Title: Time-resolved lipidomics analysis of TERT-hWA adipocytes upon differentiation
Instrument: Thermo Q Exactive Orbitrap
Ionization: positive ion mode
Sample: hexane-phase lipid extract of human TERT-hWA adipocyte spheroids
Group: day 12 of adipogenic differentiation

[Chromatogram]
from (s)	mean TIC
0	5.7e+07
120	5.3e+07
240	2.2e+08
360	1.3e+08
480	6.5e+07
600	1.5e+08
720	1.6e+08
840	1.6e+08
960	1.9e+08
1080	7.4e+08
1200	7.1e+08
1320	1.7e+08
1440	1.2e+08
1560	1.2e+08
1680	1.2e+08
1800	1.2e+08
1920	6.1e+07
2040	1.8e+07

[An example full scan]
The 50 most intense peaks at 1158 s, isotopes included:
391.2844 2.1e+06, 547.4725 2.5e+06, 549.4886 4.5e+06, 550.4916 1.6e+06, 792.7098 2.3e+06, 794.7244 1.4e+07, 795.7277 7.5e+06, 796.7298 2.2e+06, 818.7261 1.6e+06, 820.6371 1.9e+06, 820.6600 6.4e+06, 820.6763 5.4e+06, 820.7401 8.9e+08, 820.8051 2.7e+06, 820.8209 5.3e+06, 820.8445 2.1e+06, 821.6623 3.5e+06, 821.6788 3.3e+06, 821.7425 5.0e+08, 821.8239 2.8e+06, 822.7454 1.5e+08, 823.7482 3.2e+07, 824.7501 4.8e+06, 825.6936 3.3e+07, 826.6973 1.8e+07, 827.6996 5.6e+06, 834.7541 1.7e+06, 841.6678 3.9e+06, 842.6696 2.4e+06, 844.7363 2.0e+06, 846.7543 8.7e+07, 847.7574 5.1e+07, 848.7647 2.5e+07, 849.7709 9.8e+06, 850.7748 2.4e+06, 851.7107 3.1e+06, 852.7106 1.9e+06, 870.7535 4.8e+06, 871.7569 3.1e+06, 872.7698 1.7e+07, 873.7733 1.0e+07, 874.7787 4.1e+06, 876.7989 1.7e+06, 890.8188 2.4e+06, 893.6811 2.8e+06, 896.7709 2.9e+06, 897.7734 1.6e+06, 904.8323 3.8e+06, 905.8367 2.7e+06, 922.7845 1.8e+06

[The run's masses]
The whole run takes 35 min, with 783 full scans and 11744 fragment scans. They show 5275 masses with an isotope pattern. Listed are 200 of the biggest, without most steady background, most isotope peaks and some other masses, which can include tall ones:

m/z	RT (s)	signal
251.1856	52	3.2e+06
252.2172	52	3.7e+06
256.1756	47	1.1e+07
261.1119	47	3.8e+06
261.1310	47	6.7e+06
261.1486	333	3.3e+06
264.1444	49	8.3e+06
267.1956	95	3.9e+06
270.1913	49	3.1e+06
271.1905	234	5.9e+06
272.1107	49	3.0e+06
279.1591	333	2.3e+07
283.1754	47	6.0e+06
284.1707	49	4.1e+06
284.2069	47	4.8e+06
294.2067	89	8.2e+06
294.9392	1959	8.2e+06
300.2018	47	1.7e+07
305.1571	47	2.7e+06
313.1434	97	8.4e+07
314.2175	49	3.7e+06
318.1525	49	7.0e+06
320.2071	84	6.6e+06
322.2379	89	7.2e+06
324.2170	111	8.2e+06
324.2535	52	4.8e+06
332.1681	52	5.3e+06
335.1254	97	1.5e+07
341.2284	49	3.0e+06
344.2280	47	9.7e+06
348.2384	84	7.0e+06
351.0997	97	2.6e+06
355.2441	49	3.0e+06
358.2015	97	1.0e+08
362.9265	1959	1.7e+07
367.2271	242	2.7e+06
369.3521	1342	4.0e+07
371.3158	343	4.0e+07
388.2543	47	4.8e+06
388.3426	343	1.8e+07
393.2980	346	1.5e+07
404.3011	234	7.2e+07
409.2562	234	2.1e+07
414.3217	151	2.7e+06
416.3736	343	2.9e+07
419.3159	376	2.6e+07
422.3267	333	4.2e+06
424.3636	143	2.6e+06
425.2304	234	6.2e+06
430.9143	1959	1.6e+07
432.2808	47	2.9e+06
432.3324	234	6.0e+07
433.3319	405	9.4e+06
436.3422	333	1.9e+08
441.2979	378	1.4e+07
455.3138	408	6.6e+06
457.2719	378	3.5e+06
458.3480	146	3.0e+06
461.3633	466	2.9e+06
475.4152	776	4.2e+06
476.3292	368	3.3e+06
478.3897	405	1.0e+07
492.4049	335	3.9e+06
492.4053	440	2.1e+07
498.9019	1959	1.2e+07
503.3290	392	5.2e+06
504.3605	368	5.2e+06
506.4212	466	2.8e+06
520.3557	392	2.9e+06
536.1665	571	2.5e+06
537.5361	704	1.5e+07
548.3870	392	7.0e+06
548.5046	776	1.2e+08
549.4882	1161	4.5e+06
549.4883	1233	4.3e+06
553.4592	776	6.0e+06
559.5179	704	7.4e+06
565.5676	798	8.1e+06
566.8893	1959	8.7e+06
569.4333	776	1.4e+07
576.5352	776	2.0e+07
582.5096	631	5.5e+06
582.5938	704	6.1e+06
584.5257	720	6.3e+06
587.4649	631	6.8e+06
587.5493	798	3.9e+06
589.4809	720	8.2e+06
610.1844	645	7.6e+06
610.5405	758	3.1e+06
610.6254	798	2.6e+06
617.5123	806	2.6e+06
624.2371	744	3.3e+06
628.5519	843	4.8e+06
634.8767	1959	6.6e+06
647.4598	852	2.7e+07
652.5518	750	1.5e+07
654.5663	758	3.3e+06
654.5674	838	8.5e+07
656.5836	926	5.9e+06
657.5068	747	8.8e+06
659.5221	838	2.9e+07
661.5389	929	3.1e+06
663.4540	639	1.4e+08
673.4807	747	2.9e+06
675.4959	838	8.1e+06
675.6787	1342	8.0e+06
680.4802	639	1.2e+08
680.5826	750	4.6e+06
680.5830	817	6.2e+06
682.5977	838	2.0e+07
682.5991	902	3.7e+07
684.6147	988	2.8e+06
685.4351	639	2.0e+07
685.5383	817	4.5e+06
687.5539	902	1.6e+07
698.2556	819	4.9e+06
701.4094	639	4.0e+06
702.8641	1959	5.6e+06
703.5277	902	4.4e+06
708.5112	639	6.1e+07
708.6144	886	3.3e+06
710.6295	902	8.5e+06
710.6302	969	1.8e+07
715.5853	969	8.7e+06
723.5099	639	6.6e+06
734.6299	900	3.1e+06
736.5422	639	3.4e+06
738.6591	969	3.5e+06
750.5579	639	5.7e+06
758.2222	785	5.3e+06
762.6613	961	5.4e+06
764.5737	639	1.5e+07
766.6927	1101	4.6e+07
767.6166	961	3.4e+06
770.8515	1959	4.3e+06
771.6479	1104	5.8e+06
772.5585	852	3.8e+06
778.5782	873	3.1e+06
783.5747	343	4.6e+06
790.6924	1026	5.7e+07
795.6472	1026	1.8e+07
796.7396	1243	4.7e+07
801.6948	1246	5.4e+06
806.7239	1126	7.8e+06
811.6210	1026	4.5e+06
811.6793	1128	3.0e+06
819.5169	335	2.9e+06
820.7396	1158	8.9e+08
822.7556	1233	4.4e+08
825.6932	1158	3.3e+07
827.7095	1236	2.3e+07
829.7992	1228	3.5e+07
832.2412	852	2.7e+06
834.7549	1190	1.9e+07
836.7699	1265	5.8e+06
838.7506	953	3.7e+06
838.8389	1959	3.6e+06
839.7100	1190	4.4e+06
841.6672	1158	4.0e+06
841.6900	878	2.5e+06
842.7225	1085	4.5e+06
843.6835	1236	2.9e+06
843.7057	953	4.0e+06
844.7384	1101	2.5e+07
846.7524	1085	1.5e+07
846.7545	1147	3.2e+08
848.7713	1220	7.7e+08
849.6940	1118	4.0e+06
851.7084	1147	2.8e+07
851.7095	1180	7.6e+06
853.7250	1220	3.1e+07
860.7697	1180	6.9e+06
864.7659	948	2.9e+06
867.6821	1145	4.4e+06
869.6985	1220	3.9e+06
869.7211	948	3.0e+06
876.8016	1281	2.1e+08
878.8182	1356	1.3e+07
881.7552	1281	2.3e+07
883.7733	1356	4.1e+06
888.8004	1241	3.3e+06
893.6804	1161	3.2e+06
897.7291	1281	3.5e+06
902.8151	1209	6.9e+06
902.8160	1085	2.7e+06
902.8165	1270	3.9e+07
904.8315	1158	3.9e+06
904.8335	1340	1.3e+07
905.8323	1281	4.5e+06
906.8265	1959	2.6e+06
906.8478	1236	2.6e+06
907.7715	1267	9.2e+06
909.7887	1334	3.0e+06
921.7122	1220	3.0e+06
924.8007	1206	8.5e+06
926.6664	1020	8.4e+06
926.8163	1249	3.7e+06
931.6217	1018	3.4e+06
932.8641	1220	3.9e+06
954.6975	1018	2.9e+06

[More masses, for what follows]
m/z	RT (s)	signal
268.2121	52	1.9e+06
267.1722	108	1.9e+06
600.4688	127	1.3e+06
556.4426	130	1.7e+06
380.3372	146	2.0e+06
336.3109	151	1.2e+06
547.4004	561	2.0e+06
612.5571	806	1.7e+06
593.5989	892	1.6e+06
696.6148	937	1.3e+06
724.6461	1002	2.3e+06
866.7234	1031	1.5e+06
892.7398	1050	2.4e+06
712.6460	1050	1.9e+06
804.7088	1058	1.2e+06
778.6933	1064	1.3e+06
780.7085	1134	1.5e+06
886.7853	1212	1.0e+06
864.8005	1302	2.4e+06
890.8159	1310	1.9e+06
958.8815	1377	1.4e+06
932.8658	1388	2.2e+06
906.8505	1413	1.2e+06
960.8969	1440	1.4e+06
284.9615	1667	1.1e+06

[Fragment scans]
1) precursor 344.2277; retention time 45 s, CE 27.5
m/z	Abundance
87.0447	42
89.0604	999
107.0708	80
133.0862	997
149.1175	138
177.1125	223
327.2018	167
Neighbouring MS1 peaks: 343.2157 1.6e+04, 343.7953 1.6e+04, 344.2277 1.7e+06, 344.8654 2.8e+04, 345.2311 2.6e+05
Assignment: C14H30O8, seen as [M+NH4]+; assigned to heptaethylene glycol, OCCOCCOCCOCCOCCOCCOCCO. Confidence 0.94. Class: Organooxygen compounds.
Structure candidates for C14H30O8 [M+NH4]+, most likely first: heptaethylene glycol, OCCOCCOCCOCCOCCOCCOCCO 0.94; something else 0.06
Assigned peaks: 87.0447: C4H7O2+; 89.0604: C4H9O2+ (piece *CCOCCO); 107.0708: C4H11O3+ (piece *OCCOCCO); 133.0862: C6H13O3+ (piece *CCOCCOCCO); 149.1175: C7H17O3+; 177.1125: C8H17O4+ (piece *CCOCCOCCOCCO); 327.2018: C14H31O8+

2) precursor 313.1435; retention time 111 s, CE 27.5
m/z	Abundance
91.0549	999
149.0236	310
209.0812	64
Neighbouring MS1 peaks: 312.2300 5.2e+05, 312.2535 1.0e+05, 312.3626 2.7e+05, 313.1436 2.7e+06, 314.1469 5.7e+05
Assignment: Likely Benzyl butyl phthalate, CCCCOC(=O)c1ccccc1C(=O)OCc1ccccc1 or a close isomer (C19H20O4, [M+H]+). Confidence 0.83. Class: Benzene and substituted derivatives.
Assigned peaks: 91.0549: C7H7+; 149.0236: C8H5O3+; 209.0812: C11H13O4+

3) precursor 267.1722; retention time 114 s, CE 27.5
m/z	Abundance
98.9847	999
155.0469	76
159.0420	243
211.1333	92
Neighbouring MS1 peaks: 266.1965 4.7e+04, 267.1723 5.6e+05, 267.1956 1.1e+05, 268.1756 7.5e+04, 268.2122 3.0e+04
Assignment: Likely Tributyl phosphate, CCCCOP(=O)(OCCCC)OCCCC or a close isomer (C12H27O4P, [M+H]+). Confidence 0.77. Class: Organic phosphoric acids and derivatives.
Structure candidates for C12H27O4P [M+H]+, most likely first: Tributyl phosphate, CCCCOP(=O)(OCCCC)OCCCC 0.41; Triisobutyl phosphate, CC(C)COP(=O)(OCC(C)C)OCC(C)C 0.04; something else 0.55
Assigned peaks: 98.9847: H4O4P+; 155.0469: C4H12O4P+

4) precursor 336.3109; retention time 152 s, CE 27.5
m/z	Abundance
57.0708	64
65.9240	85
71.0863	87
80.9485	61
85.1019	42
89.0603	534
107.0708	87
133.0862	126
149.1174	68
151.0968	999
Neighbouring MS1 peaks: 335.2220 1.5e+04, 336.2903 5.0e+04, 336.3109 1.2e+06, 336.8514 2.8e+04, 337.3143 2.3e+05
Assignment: Likely Triethylene Glycol Monododecyl Ether, CCCCCCCCCCCCOCCOCCOCCO or a close isomer (C18H38O4, [M+NH4]+). Confidence 0.76. Class: Organooxygen compounds.
Assigned peaks: 57.0708: C4H9+; 71.0863: C5H11+; 85.1019: C6H13+; 107.0708: C4H11O3+; 149.1174: C7H17O3+; 151.0968: C6H15O4+

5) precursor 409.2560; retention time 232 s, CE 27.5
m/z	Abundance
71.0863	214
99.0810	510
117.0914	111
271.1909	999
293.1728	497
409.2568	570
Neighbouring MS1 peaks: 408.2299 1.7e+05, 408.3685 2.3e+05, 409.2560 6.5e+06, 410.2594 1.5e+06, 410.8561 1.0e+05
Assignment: Likely Tricaproin (C6:0), CCCCCC(=O)OCC(COC(=O)CCCCC)OC(=O)CCCCC (C21H38O6, [M+Na]+). Confidence 0.71.
Structure candidates for C21H38O6 [M+Na]+, most likely first: Tricaproin (C6:0), CCCCCC(=O)OCC(COC(=O)CCCCC)OC(=O)CCCCC 0.71; 2,3-bis(2-methylpentanoyloxy)propyl 2-methylpentanoate, CCCC(C)C(=O)OCC(COC(=O)C(C)CCC)OC(=O)C(C)CCC 0.04; 2,3-bis(2-ethylbutanoyloxy)propyl 2-ethylbutanoate, CCC(CC)C(=O)OCC(COC(=O)C(CC)CC)OC(=O)C(CC)CC 0.04; something else 0.21
Assigned peaks: 71.0863: C5H11+ (piece *CCCCC); 99.0810: C6H11O+ (piece *C(=O)CCCCC); 117.0914: C6H13O2+ (piece *OC(=O)CCCCC); 271.1909: C15H27O4+; 293.1728: C15H26NaO4+; 409.2568: precursor

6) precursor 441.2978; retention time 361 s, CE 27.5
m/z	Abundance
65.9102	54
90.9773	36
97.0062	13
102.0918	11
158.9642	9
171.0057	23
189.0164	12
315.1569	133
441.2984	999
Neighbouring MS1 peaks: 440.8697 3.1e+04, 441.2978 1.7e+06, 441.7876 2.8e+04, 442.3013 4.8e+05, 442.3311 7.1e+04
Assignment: Likely Diisononyl phthalate, CC(C)CCCCCCOC(=O)c1ccccc1C(=O)OCCCCCCC(C)C or a close isomer (C26H42O4, [M+Na]+). Confidence 0.72. Class: Benzene and substituted derivatives.
Assigned peaks: 189.0164: C8H6NaO4+; 315.1569: C17H24NaO4+; 441.2984: precursor

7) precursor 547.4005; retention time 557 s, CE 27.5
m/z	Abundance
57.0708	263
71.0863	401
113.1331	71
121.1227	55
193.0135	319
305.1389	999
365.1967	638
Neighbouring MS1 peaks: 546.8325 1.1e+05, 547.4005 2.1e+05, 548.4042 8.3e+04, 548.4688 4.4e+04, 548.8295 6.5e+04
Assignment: Likely Tris(2-ethylhexyl)trimellitate, CCCCC(CC)COC(=O)c1ccc(C(=O)OCC(CC)CCCC)c(C(=O)OCC(CC)CCCC)c1 or a close isomer (C33H54O6, [M+H]+). Confidence 0.84. Class: Benzene and substituted derivatives.
Structure candidates for C33H54O6 [M+H]+, most likely first: Tris(2-ethylhexyl)trimellitate, CCCCC(CC)COC(=O)c1ccc(C(=O)OCC(CC)CCCC)c(C(=O)OCC(CC)CCCC)c1 0.35; trioctyl benzene-1,2,4-tricarboxylate, CCCCCCCCOC(=O)c1ccc(C(=O)OCCCCCCCC)c(C(=O)OCCCCCCCC)c1 0.17; tris(6-methylheptyl) benzene-1,2,4-tricarboxylate, CC(C)CCCCCOC(=O)c1ccc(C(=O)OCCCCCC(C)C)c(C(=O)OCCCCCC(C)C)c1 0.12; tris(6-methylheptyl) benzene-1,3,5-tricarboxylate, CC(C)CCCCCOC(=O)c1cc(C(=O)OCCCCCC(C)C)cc(C(=O)OCCCCCC(C)C)c1 0.04; something else 0.32
Assigned peaks: 57.0708: C4H9+; 71.0863: C5H11+; 113.1331: C8H17+; 193.0135: C9H5O5+; 305.1389: C17H21O5+; 365.1967: C20H29O6+

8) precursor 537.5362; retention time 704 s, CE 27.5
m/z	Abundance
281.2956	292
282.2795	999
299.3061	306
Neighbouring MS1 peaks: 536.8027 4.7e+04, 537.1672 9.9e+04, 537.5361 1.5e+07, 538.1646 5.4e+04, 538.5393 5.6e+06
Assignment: Likely N-[2-(hexadecanoylamino)ethyl]hexadecanamide, CCCCCCCCCCCCCCCC(=O)NCCNC(=O)CCCCCCCCCCCCCCC or a close isomer (C34H68N2O2, [M+H]+). Confidence 0.73. Class: Fatty Acyls.
Assigned peaks: 281.2956: C18H37N2+; 282.2795: C18H36NO+; 299.3061: C18H39N2O+

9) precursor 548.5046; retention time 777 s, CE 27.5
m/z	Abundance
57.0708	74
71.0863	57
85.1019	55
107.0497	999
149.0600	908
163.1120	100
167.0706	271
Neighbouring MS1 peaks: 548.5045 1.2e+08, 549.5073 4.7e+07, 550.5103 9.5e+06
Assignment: Likely Irganox 1076, CCCCCCCCCCCCCCCCCCOC(=O)CCc1cc(C(C)(C)C)c(O)c(C(C)(C)C)c1 or a close isomer (C35H62O3, [M+NH4]+). Confidence 0.83. Class: Fatty Acyls.
Assigned peaks: 57.0708: C4H9+; 71.0863: C5H11+; 85.1019: C6H13+; 107.0497: C7H7O+; 149.0600: C9H9O2+; 163.1120: C11H15O+; 167.0706: C9H11O3+

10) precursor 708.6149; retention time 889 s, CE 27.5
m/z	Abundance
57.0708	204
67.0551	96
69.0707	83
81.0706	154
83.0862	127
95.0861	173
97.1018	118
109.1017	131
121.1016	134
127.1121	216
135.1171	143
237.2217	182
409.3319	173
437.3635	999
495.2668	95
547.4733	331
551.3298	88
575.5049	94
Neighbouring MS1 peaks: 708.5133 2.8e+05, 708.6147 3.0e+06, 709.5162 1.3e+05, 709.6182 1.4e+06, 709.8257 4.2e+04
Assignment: Lipid: TG 40:2 (C43H78O6, [M+NH4]+).
Assigned peaks: 57.0708: C4H9+; 67.0551: C5H7+; 69.0707: C5H9+; 81.0706: C6H9+; 83.0862: C6H11+; 95.0861: C7H11+; 97.1018: C7H13+; 109.1017: C8H13+; 121.1016: C9H13+; 127.1121: C8H15O+; 135.1171: C10H15+; 237.2217: C16H29O+; 409.3319: C25H45O4+; 437.3635: C27H49O4+; 547.4733: C35H63O4+; 575.5049: C37H67O4+

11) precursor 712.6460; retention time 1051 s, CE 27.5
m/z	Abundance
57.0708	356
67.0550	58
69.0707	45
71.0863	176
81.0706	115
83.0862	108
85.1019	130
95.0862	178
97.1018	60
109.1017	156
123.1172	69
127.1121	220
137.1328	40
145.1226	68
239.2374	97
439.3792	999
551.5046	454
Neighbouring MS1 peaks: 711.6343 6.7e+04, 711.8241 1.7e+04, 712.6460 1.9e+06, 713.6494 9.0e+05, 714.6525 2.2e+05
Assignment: Lipid: TG 40:0 (C43H82O6, [M+NH4]+).
Assigned peaks: 57.0708: C4H9+; 67.0550: C5H7+; 69.0707: C5H9+; 71.0863: C5H11+; 81.0706: C6H9+; 83.0862: C6H11+; 85.1019: C6H13+; 95.0862: C7H11+; 97.1018: C7H13+; 109.1017: C8H13+; 123.1172: C9H15+; 127.1121: C8H15O+; 137.1328: C10H17+; 145.1226: C8H17O2+; 239.2374: C16H31O+; 439.3792: C27H51O4+; 551.5046: C35H67O4+

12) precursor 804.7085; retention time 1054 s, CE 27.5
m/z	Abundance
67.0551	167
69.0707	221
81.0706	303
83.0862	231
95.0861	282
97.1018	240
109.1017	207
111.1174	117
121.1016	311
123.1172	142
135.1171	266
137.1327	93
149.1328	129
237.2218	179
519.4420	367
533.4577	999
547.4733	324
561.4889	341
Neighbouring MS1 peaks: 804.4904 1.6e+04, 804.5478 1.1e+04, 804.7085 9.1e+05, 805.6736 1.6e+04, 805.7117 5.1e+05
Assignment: Lipid: TG 47:3 (C50H90O6, [M+NH4]+).
Assigned peaks: 67.0551: C5H7+; 69.0707: C5H9+; 81.0706: C6H9+; 83.0862: C6H11+; 95.0861: C7H11+; 97.1018: C7H13+; 109.1017: C8H13+; 111.1174: C8H15+; 121.1016: C9H13+; 123.1172: C9H15+; 135.1171: C10H15+; 137.1327: C10H17+; 149.1328: C11H17+; 237.2218: C16H29O+; 519.4420: C33H59O4+; 533.4577: C34H61O4+; 547.4733: C35H63O4+; 561.4889: C36H65O4+

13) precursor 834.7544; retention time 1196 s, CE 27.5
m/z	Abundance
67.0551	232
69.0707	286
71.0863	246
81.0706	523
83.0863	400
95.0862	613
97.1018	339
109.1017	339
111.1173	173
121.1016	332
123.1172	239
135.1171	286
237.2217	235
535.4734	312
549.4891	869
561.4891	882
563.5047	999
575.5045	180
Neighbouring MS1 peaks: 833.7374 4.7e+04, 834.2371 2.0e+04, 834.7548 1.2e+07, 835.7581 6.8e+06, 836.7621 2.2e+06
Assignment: [M+NH4]+ of TG 49:2, C52H96O6 (rule-based lipid annotation).
Assigned peaks: 67.0551: C5H7+; 69.0707: C5H9+; 71.0863: C5H11+; 81.0706: C6H9+; 83.0863: C6H11+; 95.0862: C7H11+; 97.1018: C7H13+; 109.1017: C8H13+; 111.1173: C8H15+; 121.1016: C9H13+; 123.1172: C9H15+; 135.1171: C10H15+; 237.2217: C16H29O+; 535.4734: C34H63O4+; 549.4891: C35H65O4+; 561.4891: C36H65O4+; 563.5047: C36H67O4+; 575.5045: C37H67O4+

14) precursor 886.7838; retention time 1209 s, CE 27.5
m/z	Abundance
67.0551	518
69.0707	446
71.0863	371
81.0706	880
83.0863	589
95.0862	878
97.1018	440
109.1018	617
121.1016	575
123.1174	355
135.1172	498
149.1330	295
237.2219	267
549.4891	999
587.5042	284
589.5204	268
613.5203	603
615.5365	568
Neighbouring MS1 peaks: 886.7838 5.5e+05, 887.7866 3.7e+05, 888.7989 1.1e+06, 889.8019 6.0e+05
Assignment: triacylglycerol; TG 53:4; C56H100O6; [M+NH4]+.
Assigned peaks: 67.0551: C5H7+; 69.0707: C5H9+; 71.0863: C5H11+; 81.0706: C6H9+; 83.0863: C6H11+; 95.0862: C7H11+; 97.1018: C7H13+; 109.1018: C8H13+; 121.1016: C9H13+; 123.1174: C9H15+; 135.1172: C10H15+; 149.1330: C11H17+; 237.2219: C16H29O+; 549.4891: C35H65O4+; 587.5042: C38H67O4+; 589.5204: C38H69O4+; 613.5203: C40H69O4+; 615.5365: C40H71O4+

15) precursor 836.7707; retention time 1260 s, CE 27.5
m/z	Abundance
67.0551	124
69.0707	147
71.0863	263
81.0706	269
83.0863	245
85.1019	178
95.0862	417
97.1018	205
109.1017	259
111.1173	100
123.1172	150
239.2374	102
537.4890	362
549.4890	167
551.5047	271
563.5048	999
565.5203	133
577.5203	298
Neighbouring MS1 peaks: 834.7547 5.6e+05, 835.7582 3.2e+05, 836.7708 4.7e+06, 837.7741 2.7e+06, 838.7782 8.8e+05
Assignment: Level 3: TG 49:1 | C52H98O6 | [M+NH4]+. Sum composition; the individual chains are not resolved.
Assigned peaks: 67.0551: C5H7+; 69.0707: C5H9+; 71.0863: C5H11+; 81.0706: C6H9+; 83.0863: C6H11+; 85.1019: C6H13+; 95.0862: C7H11+; 97.1018: C7H13+; 109.1017: C8H13+; 111.1173: C8H15+; 123.1172: C9H15+; 239.2374: C16H31O+; 537.4890: C34H65O4+; 549.4890: C35H65O4+; 551.5047: C35H67O4+; 563.5048: C36H67O4+; 565.5203: C36H69O4+; 577.5203: C37H69O4+

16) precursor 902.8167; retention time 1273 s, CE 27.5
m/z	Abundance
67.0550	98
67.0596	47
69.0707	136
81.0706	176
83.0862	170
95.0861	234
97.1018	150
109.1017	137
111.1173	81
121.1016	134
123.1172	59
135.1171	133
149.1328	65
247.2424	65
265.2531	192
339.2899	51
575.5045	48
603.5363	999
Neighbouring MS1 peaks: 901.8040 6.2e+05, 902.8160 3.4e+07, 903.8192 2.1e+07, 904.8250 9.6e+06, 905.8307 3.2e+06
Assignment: triacylglycerol; TG 54:3; C57H104O6; [M+NH4]+.
Assigned peaks: 67.0550: C5H7+; 69.0707: C5H9+; 81.0706: C6H9+; 83.0862: C6H11+; 95.0861: C7H11+; 97.1018: C7H13+; 109.1017: C8H13+; 111.1173: C8H15+; 121.1016: C9H13+; 123.1172: C9H15+; 135.1171: C10H15+; 149.1328: C11H17+; 247.2424: C18H31+; 265.2531: C18H33O+; 339.2899: C21H39O3+; 575.5045: C37H67O4+; 603.5363: C39H71O4+

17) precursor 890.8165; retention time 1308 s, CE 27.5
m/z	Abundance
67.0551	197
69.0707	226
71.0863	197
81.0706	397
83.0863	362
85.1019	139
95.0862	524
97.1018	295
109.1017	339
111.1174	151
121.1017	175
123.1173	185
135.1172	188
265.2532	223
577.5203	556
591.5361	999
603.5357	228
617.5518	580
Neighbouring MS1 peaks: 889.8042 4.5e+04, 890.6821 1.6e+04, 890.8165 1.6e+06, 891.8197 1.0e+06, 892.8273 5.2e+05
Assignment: triacylglycerol; TG 53:2; C56H104O6; [M+NH4]+. Sum composition; the individual chains are not resolved.
Assigned peaks: 67.0551: C5H7+; 69.0707: C5H9+; 71.0863: C5H11+; 81.0706: C6H9+; 83.0863: C6H11+; 85.1019: C6H13+; 95.0862: C7H11+; 97.1018: C7H13+; 109.1017: C8H13+; 111.1174: C8H15+; 121.1017: C9H13+; 123.1173: C9H15+; 135.1172: C10H15+; 265.2532: C18H33O+; 577.5203: C37H69O4+; 591.5361: C38H71O4+; 603.5357: C39H71O4+; 617.5518: C40H73O4+

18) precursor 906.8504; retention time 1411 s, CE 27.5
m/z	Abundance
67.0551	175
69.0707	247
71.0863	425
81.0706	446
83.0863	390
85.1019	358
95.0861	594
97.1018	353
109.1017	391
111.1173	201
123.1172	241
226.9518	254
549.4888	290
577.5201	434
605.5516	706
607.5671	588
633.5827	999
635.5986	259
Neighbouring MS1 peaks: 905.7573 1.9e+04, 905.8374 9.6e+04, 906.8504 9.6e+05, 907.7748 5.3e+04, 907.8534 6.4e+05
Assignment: triacylglycerol; TG 54:1; C57H108O6; [M+NH4]+.
Assigned peaks: 67.0551: C5H7+; 69.0707: C5H9+; 71.0863: C5H11+; 81.0706: C6H9+; 83.0863: C6H11+; 85.1019: C6H13+; 95.0861: C7H11+; 97.1018: C7H13+; 109.1017: C8H13+; 111.1173: C8H15+; 123.1172: C9H15+; 549.4888: C35H65O4+; 577.5201: C37H69O4+; 605.5516: C39H73O4+; 607.5671: C39H75O4+; 633.5827: C41H77O4+; 635.5986: C41H79O4+

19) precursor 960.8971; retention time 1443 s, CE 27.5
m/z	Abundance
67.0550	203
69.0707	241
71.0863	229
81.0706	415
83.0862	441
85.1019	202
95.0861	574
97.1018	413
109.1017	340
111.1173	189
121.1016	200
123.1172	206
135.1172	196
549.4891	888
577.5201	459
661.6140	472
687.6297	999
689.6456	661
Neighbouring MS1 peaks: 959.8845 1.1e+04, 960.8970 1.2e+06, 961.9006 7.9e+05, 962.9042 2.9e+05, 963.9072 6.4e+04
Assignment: triacylglycerol; TG 58:2; C61H114O6; [M+NH4]+.
Assigned peaks: 67.0550: C5H7+; 69.0707: C5H9+; 71.0863: C5H11+; 81.0706: C6H9+; 83.0862: C6H11+; 85.1019: C6H13+; 95.0861: C7H11+; 97.1018: C7H13+; 109.1017: C8H13+; 111.1173: C8H15+; 121.1016: C9H13+; 123.1172: C9H15+; 135.1172: C10H15+; 549.4891: C35H65O4+; 577.5201: C37H69O4+; 661.6140: C43H81O4+; 687.6297: C45H83O4+; 689.6456: C45H85O4+

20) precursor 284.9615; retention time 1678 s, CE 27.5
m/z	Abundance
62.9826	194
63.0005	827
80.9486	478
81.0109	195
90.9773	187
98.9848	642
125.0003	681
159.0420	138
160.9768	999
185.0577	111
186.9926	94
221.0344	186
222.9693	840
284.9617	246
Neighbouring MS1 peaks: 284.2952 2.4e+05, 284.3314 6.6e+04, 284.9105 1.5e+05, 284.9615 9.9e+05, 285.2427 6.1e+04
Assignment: Level 3: C6H12Cl3O4P | [M+H]+ | Tris(2-chloroethyl) phosphate or isomer | O=P(OCCCl)(OCCCl)OCCCl. (Organic acids and derivatives / Organic phosphoric acids and derivatives)

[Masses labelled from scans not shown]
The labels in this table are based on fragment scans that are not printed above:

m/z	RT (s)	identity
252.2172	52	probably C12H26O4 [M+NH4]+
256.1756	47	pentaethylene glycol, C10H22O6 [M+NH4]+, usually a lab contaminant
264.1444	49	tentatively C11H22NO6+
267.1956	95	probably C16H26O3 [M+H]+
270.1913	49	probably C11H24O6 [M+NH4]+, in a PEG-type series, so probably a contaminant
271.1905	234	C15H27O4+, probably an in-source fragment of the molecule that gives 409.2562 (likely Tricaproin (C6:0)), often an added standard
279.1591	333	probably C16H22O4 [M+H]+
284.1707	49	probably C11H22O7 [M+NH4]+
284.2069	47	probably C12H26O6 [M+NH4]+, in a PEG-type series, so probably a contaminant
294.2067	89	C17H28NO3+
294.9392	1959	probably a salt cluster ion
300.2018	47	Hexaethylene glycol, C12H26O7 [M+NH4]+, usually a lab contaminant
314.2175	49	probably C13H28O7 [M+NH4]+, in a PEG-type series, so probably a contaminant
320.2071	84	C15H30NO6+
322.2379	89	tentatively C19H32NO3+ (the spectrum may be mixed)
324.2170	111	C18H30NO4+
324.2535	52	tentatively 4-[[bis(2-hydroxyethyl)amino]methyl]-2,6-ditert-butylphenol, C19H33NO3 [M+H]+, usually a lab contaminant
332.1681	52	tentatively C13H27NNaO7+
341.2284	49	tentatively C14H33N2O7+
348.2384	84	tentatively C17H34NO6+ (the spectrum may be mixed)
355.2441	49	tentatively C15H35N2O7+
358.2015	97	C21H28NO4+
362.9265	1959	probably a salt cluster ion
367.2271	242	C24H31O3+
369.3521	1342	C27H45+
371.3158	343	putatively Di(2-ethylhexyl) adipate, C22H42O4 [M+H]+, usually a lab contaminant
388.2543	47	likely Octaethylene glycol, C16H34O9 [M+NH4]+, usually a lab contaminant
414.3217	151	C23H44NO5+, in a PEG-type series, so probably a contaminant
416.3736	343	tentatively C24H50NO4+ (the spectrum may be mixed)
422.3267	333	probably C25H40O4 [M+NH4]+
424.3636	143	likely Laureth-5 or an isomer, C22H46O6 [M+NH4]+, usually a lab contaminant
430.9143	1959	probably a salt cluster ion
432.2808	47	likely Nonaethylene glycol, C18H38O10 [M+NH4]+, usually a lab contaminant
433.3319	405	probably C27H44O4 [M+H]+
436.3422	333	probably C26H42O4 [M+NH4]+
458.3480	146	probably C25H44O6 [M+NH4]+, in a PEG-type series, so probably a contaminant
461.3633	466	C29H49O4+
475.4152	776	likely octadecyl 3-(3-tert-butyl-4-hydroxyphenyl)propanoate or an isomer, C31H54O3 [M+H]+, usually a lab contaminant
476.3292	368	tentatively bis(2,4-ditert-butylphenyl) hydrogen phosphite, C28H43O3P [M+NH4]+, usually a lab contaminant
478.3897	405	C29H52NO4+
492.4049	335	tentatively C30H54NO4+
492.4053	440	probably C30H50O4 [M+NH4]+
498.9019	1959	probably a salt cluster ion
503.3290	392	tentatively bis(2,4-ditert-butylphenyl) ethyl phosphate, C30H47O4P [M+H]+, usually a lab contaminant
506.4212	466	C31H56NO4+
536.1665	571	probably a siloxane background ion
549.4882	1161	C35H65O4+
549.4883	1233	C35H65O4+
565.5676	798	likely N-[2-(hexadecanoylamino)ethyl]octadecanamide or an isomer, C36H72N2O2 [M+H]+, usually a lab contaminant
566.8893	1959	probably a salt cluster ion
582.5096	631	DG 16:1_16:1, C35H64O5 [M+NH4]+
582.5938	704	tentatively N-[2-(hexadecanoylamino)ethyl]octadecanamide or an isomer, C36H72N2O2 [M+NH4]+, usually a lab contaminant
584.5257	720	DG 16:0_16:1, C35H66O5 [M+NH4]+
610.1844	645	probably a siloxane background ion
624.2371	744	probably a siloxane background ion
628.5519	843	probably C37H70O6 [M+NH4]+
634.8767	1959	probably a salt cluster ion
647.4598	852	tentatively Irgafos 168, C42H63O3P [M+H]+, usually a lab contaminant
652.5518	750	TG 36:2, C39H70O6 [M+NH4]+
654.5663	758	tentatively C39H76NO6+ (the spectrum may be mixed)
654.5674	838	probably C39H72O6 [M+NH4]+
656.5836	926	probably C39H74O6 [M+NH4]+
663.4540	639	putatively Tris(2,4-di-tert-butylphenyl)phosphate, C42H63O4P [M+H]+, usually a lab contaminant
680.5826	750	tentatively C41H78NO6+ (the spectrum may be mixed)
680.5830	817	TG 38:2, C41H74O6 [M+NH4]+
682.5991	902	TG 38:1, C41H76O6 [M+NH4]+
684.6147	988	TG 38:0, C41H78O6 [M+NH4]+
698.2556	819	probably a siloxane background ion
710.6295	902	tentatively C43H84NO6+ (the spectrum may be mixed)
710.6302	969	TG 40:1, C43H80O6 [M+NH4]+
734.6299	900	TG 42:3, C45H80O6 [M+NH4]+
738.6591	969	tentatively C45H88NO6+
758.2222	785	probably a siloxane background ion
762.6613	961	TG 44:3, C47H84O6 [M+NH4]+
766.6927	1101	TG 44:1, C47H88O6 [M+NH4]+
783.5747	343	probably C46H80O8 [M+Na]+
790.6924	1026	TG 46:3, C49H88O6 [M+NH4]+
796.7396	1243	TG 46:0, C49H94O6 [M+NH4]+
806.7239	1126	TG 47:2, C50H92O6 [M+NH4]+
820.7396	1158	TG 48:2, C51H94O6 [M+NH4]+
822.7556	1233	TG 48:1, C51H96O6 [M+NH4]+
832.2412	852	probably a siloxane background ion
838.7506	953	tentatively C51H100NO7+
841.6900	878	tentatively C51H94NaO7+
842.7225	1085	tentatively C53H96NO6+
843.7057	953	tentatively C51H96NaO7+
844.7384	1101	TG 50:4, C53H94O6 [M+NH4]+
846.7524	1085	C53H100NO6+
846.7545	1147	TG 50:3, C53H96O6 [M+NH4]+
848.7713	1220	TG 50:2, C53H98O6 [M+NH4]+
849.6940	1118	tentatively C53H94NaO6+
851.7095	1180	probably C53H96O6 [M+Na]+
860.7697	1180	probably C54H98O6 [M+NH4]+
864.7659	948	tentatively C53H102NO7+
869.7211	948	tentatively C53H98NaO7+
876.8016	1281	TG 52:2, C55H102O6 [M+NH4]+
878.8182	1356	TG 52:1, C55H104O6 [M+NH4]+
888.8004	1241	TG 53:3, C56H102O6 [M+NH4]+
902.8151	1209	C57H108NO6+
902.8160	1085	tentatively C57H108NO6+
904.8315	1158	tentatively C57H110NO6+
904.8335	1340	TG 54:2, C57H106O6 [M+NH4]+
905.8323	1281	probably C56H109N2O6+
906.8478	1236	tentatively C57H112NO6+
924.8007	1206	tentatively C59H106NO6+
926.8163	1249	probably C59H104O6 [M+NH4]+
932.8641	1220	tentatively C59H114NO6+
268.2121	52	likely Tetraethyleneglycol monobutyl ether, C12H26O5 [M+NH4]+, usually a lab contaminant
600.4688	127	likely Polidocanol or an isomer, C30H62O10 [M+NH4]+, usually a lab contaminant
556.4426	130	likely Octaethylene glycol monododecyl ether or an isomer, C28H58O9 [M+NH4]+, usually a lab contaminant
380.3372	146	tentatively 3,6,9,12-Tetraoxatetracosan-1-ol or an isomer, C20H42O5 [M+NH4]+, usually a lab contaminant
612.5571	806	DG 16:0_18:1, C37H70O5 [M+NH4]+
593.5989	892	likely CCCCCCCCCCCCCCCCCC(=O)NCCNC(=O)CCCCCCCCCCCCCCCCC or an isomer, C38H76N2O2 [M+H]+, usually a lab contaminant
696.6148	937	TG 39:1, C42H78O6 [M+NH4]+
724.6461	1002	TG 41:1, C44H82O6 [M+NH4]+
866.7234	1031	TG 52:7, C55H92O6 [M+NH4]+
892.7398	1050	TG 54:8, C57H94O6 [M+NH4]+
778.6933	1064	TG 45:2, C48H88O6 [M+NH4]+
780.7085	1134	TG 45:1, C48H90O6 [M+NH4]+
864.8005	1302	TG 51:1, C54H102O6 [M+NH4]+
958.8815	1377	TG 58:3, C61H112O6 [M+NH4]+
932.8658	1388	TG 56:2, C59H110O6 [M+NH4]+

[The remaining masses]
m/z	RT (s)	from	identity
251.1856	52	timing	probably [M+H]+ of the molecule that gives 268.2121 (likely Tetraethyleneglycol monobutyl ether), usually a lab contaminant
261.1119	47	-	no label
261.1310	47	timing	probably [M+Na]+ of the molecule that gives 256.1756 (pentaethylene glycol), usually a lab contaminant
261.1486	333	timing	probably [M+H-H2O]+ of the molecule that gives 279.1591 (C16H22O4)
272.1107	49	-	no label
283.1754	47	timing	probably [M+H]+ of the molecule that gives 300.2018 (Hexaethylene glycol), usually a lab contaminant
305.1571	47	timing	probably [M+Na]+ of the molecule that gives 300.2018 (Hexaethylene glycol), usually a lab contaminant
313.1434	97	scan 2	likely Benzyl butyl phthalate or an isomer, C19H20O4 [M+H]+, usually a lab contaminant
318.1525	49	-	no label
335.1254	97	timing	probably [M+Na]+ of the molecule that gives 313.1434 (likely Benzyl butyl phthalate or an isomer), usually a lab contaminant
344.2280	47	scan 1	heptaethylene glycol, C14H30O8 [M+NH4]+, usually a lab contaminant
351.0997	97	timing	probably [M+K]+ of the molecule that gives 313.1434 (likely Benzyl butyl phthalate or an isomer), usually a lab contaminant
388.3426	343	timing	probably [M+NH4]+ of the molecule that gives 371.3158 (putatively Di(2-ethylhexyl) adipate), usually a lab contaminant
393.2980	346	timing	probably [M+Na]+ of the molecule that gives 371.3158 (putatively Di(2-ethylhexyl) adipate), usually a lab contaminant
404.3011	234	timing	probably [M+NH4]+ of the molecule that gives 409.2562 (likely Tricaproin (C6:0)), often an added standard
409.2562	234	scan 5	likely Tricaproin (C6:0), C21H38O6 [M+Na]+, often an added standard
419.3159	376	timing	probably [M+H]+ of the molecule that gives 441.2979 (likely Diisononyl phthalate or an isomer), usually a lab contaminant
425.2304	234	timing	probably [M+K]+ of the molecule that gives 409.2562 (likely Tricaproin (C6:0)), often an added standard
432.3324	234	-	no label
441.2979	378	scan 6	likely Diisononyl phthalate or an isomer, C26H42O4 [M+Na]+, usually a lab contaminant
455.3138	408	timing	probably [M+Na]+ of the molecule that gives 433.3319 (C27H44O4)
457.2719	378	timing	probably [M+K]+ of the molecule that gives 441.2979 (likely Diisononyl phthalate or an isomer), usually a lab contaminant
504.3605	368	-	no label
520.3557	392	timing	probably [M+NH4]+ of the molecule that gives 503.3290 (tentatively bis(2,4-ditert-butylphenyl) ethyl phosphate), usually a lab contaminant
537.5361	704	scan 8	likely N-[2-(hexadecanoylamino)ethyl]hexadecanamide or an isomer, C34H68N2O2 [M+H]+, usually a lab contaminant
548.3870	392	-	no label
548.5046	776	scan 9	likely Irganox 1076 or an isomer, C35H62O3 [M+NH4]+, usually a lab contaminant
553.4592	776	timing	probably [M+Na]+ of the molecule that gives 548.5046 (likely Irganox 1076 or an isomer), usually a lab contaminant
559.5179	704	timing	probably [M+Na]+ of the molecule that gives 537.5361 (likely N-[2-(hexadecanoylamino)ethyl]hexadecanamide or an isomer), usually a lab contaminant
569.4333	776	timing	probably [M+K]+ of the molecule that gives 548.5046 (likely Irganox 1076 or an isomer), usually a lab contaminant
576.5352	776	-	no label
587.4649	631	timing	probably [M+Na]+ of the molecule that gives 582.5096 (DG 16:1_16:1)
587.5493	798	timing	probably [M+Na]+ of the molecule that gives 565.5676 (likely N-[2-(hexadecanoylamino)ethyl]octadecanamide or an isomer), usually a lab contaminant
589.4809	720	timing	probably [M+Na]+ of the molecule that gives 584.5257 (DG 16:0_16:1)
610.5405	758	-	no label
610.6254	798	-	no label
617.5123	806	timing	probably [M+Na]+ of the molecule that gives 612.5571 (DG 16:0_18:1)
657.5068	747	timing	probably [M+Na]+ of the molecule that gives 652.5518 (TG 36:2)
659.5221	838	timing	probably [M+Na]+ of the molecule that gives 654.5674 (C39H72O6)
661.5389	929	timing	probably [M+Na]+ of the molecule that gives 656.5836 (C39H74O6)
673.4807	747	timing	probably [M+K]+ of the molecule that gives 652.5518 (TG 36:2)
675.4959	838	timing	probably [M+K]+ of the molecule that gives 654.5674 (C39H72O6)
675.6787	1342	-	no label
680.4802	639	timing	probably [M+NH4]+ of the molecule that gives 663.4540 (putatively Tris(2,4-di-tert-butylphenyl)phosphate), usually a lab contaminant
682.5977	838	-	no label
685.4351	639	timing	probably [M+Na]+ of the molecule that gives 663.4540 (putatively Tris(2,4-di-tert-butylphenyl)phosphate), usually a lab contaminant
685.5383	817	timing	probably [M+Na]+ of the molecule that gives 680.5830 (TG 38:2)
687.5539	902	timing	probably [M+Na]+ of the molecule that gives 682.5991 (TG 38:1)
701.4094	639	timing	probably [M+K]+ of the molecule that gives 663.4540 (putatively Tris(2,4-di-tert-butylphenyl)phosphate), usually a lab contaminant
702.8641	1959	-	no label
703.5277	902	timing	probably [M+K]+ of the molecule that gives 682.5991 (TG 38:1)
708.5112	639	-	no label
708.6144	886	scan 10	TG 40:2, C43H78O6 [M+NH4]+
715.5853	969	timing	probably [M+Na]+ of the molecule that gives 710.6302 (TG 40:1)
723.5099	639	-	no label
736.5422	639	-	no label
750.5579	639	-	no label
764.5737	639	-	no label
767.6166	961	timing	probably [M+Na]+ of the molecule that gives 762.6613 (TG 44:3)
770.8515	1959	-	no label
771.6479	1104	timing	probably [M+Na]+ of the molecule that gives 766.6927 (TG 44:1)
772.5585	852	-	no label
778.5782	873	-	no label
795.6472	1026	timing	probably [M+Na]+ of the molecule that gives 790.6924 (TG 46:3)
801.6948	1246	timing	probably [M+Na]+ of the molecule that gives 796.7396 (TG 46:0)
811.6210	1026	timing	probably [M+K]+ of the molecule that gives 790.6924 (TG 46:3)
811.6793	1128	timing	probably [M+Na]+ of the molecule that gives 806.7239 (TG 47:2)
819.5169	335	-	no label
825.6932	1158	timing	probably [M+Na]+ of the molecule that gives 820.7396 (TG 48:2)
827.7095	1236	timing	probably [M+Na]+ of the molecule that gives 822.7556 (TG 48:1)
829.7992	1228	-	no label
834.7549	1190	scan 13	TG 49:2, C52H96O6 [M+NH4]+
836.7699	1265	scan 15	TG 49:1, C52H98O6 [M+NH4]+
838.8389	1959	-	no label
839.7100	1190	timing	probably [M+Na]+ of the molecule that gives 834.7549 (TG 49:2)
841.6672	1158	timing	probably [M+K]+ of the molecule that gives 820.7396 (TG 48:2)
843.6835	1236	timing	probably [M+K]+ of the molecule that gives 822.7556 (TG 48:1)
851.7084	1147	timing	probably [M+Na]+ of the molecule that gives 846.7545 (TG 50:3)
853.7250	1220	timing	probably [M+Na]+ of the molecule that gives 848.7713 (TG 50:2)
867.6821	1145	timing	probably [M+K]+ of the molecule that gives 846.7545 (TG 50:3)
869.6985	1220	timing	probably [M+K]+ of the molecule that gives 848.7713 (TG 50:2)
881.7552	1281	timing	probably [M+Na]+ of the molecule that gives 876.8016 (TG 52:2)
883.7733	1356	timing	probably [M+Na]+ of the molecule that gives 878.8182 (TG 52:1)
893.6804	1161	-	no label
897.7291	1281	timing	probably [M+K]+ of the molecule that gives 876.8016 (TG 52:2)
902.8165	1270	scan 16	TG 54:3, C57H104O6 [M+NH4]+
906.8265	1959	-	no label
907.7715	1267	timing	probably [M+Na]+ of the molecule that gives 902.8165 (TG 54:3)
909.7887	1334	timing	probably [M+Na]+ of the molecule that gives 904.8335 (TG 54:2)
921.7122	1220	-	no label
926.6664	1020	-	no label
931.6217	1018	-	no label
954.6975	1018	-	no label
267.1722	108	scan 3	likely Tributyl phosphate or an isomer, C12H27O4P [M+H]+, usually a lab contaminant
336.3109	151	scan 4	likely Triethylene Glycol Monododecyl Ether or an isomer, C18H38O4 [M+NH4]+, usually a lab contaminant
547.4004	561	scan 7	likely Tris(2-ethylhexyl)trimellitate or an isomer, C33H54O6 [M+H]+, usually a lab contaminant
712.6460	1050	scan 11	TG 40:0, C43H82O6 [M+NH4]+
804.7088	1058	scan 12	TG 47:3, C50H90O6 [M+NH4]+
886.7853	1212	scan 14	TG 53:4, C56H100O6 [M+NH4]+
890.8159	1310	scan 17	TG 53:2, C56H104O6 [M+NH4]+
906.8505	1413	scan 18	TG 54:1, C57H108O6 [M+NH4]+
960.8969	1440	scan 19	TG 58:2, C61H114O6 [M+NH4]+
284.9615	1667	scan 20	tentatively Tris(2-chloroethyl) phosphate or an isomer, C6H12Cl3O4P [M+H]+, usually a lab contaminant

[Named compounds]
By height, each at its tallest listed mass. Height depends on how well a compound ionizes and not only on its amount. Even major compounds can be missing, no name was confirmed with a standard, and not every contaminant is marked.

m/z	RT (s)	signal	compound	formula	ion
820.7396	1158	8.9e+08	TG 48:2	C51H94O6	[M+NH4]+
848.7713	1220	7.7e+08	TG 50:2	C53H98O6	[M+NH4]+
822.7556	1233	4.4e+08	TG 48:1	C51H96O6	[M+NH4]+
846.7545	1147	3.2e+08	TG 50:3	C53H96O6	[M+NH4]+
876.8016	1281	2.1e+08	TG 52:2	C55H102O6	[M+NH4]+
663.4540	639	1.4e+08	putatively Tris(2,4-di-tert-butylphenyl)phosphate, usually a lab contaminant	C42H63O4P	[M+H]+
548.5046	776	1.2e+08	likely Irganox 1076 or an isomer, usually a lab contaminant	C35H62O3	[M+NH4]+
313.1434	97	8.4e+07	likely Benzyl butyl phthalate or an isomer, usually a lab contaminant	C19H20O4	[M+H]+
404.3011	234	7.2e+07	likely Tricaproin (C6:0), often an added standard	C21H38O6	probably [M+NH4]+
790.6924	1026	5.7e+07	TG 46:3	C49H88O6	[M+NH4]+
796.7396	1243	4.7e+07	TG 46:0	C49H94O6	[M+NH4]+
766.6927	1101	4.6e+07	TG 44:1	C47H88O6	[M+NH4]+
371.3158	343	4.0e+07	putatively Di(2-ethylhexyl) adipate, usually a lab contaminant	C22H42O4	[M+H]+
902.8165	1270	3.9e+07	TG 54:3	C57H104O6	[M+NH4]+
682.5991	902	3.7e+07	TG 38:1	C41H76O6	[M+NH4]+
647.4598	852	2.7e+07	tentatively Irgafos 168, usually a lab contaminant	C42H63O3P	[M+H]+
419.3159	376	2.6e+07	likely Diisononyl phthalate or an isomer, usually a lab contaminant	C26H42O4	probably [M+H]+
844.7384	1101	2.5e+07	TG 50:4	C53H94O6	[M+NH4]+
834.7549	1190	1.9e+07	TG 49:2	C52H96O6	[M+NH4]+
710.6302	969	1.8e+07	TG 40:1	C43H80O6	[M+NH4]+
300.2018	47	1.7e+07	Hexaethylene glycol, usually a lab contaminant	C12H26O7	[M+NH4]+
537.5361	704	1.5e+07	likely N-[2-(hexadecanoylamino)ethyl]hexadecanamide or an isomer, usually a lab contaminant	C34H68N2O2	[M+H]+
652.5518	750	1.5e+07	TG 36:2	C39H70O6	[M+NH4]+
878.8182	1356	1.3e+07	TG 52:1	C55H104O6	[M+NH4]+
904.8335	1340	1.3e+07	TG 54:2	C57H106O6	[M+NH4]+
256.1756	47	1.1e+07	pentaethylene glycol, usually a lab contaminant	C10H22O6	[M+NH4]+
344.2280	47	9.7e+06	heptaethylene glycol, usually a lab contaminant	C14H30O8	[M+NH4]+
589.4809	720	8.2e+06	DG 16:0_16:1	C35H66O5	probably [M+Na]+
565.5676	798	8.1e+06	likely N-[2-(hexadecanoylamino)ethyl]octadecanamide or an isomer, usually a lab contaminant	C36H72N2O2	[M+H]+
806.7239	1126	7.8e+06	TG 47:2	C50H92O6	[M+NH4]+
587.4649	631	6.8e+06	DG 16:1_16:1	C35H64O5	probably [M+Na]+
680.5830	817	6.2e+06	TG 38:2	C41H74O6	[M+NH4]+
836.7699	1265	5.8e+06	TG 49:1	C52H98O6	[M+NH4]+
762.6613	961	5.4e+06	TG 44:3	C47H84O6	[M+NH4]+
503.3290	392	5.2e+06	tentatively bis(2,4-ditert-butylphenyl) ethyl phosphate, usually a lab contaminant	C30H47O4P	[M+H]+
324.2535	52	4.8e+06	tentatively 4-[[bis(2-hydroxyethyl)amino]methyl]-2,6-ditert-butylphenol, usually a lab contaminant	C19H33NO3	[M+H]+
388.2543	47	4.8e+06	likely Octaethylene glycol, usually a lab contaminant	C16H34O9	[M+NH4]+
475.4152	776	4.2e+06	likely octadecyl 3-(3-tert-butyl-4-hydroxyphenyl)propanoate or an isomer, usually a lab contaminant	C31H54O3	[M+H]+
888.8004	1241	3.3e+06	TG 53:3	C56H102O6	[M+NH4]+
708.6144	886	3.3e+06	TG 40:2	C43H78O6	[M+NH4]+
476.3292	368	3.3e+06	tentatively bis(2,4-ditert-butylphenyl) hydrogen phosphite, usually a lab contaminant	C28H43O3P	[M+NH4]+
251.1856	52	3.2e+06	likely Tetraethyleneglycol monobutyl ether, usually a lab contaminant	C12H26O5	probably [M+H]+
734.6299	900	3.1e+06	TG 42:3	C45H80O6	[M+NH4]+
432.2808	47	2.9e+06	likely Nonaethylene glycol, usually a lab contaminant	C18H38O10	[M+NH4]+
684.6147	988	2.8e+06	TG 38:0	C41H78O6	[M+NH4]+
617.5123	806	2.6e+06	DG 16:0_18:1	C37H70O5	probably [M+Na]+
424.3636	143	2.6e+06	likely Laureth-5 or an isomer, usually a lab contaminant	C22H46O6	[M+NH4]+
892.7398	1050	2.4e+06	TG 54:8	C57H94O6	[M+NH4]+
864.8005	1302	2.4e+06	TG 51:1	C54H102O6	[M+NH4]+
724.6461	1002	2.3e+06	TG 41:1	C44H82O6	[M+NH4]+
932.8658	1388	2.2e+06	TG 56:2	C59H110O6	[M+NH4]+
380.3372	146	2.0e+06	tentatively 3,6,9,12-Tetraoxatetracosan-1-ol or an isomer, usually a lab contaminant	C20H42O5	[M+NH4]+
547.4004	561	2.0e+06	likely Tris(2-ethylhexyl)trimellitate or an isomer, usually a lab contaminant	C33H54O6	[M+H]+
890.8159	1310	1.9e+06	TG 53:2	C56H104O6	[M+NH4]+
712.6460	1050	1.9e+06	TG 40:0	C43H82O6	[M+NH4]+
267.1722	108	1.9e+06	likely Tributyl phosphate or an isomer, usually a lab contaminant	C12H27O4P	[M+H]+
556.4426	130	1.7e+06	likely Octaethylene glycol monododecyl ether or an isomer, usually a lab contaminant	C28H58O9	[M+NH4]+
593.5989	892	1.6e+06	likely CCCCCCCCCCCCCCCCCC(=O)NCCNC(=O)CCCCCCCCCCCCCCCCC or an isomer, usually a lab contaminant	C38H76N2O2	[M+H]+
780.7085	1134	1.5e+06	TG 45:1	C48H90O6	[M+NH4]+
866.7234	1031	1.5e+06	TG 52:7	C55H92O6	[M+NH4]+
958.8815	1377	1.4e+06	TG 58:3	C61H112O6	[M+NH4]+
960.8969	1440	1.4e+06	TG 58:2	C61H114O6	[M+NH4]+
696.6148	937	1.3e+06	TG 39:1	C42H78O6	[M+NH4]+
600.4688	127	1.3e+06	likely Polidocanol or an isomer, usually a lab contaminant	C30H62O10	[M+NH4]+
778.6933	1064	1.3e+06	TG 45:2	C48H88O6	[M+NH4]+
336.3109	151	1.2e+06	likely Triethylene Glycol Monododecyl Ether or an isomer, usually a lab contaminant	C18H38O4	[M+NH4]+
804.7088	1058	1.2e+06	TG 47:3	C50H90O6	[M+NH4]+
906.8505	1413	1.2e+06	TG 54:1	C57H108O6	[M+NH4]+
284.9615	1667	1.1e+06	tentatively Tris(2-chloroethyl) phosphate or an isomer, usually a lab contaminant	C6H12Cl3O4P	[M+H]+
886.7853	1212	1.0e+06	TG 53:4	C56H100O6	[M+NH4]+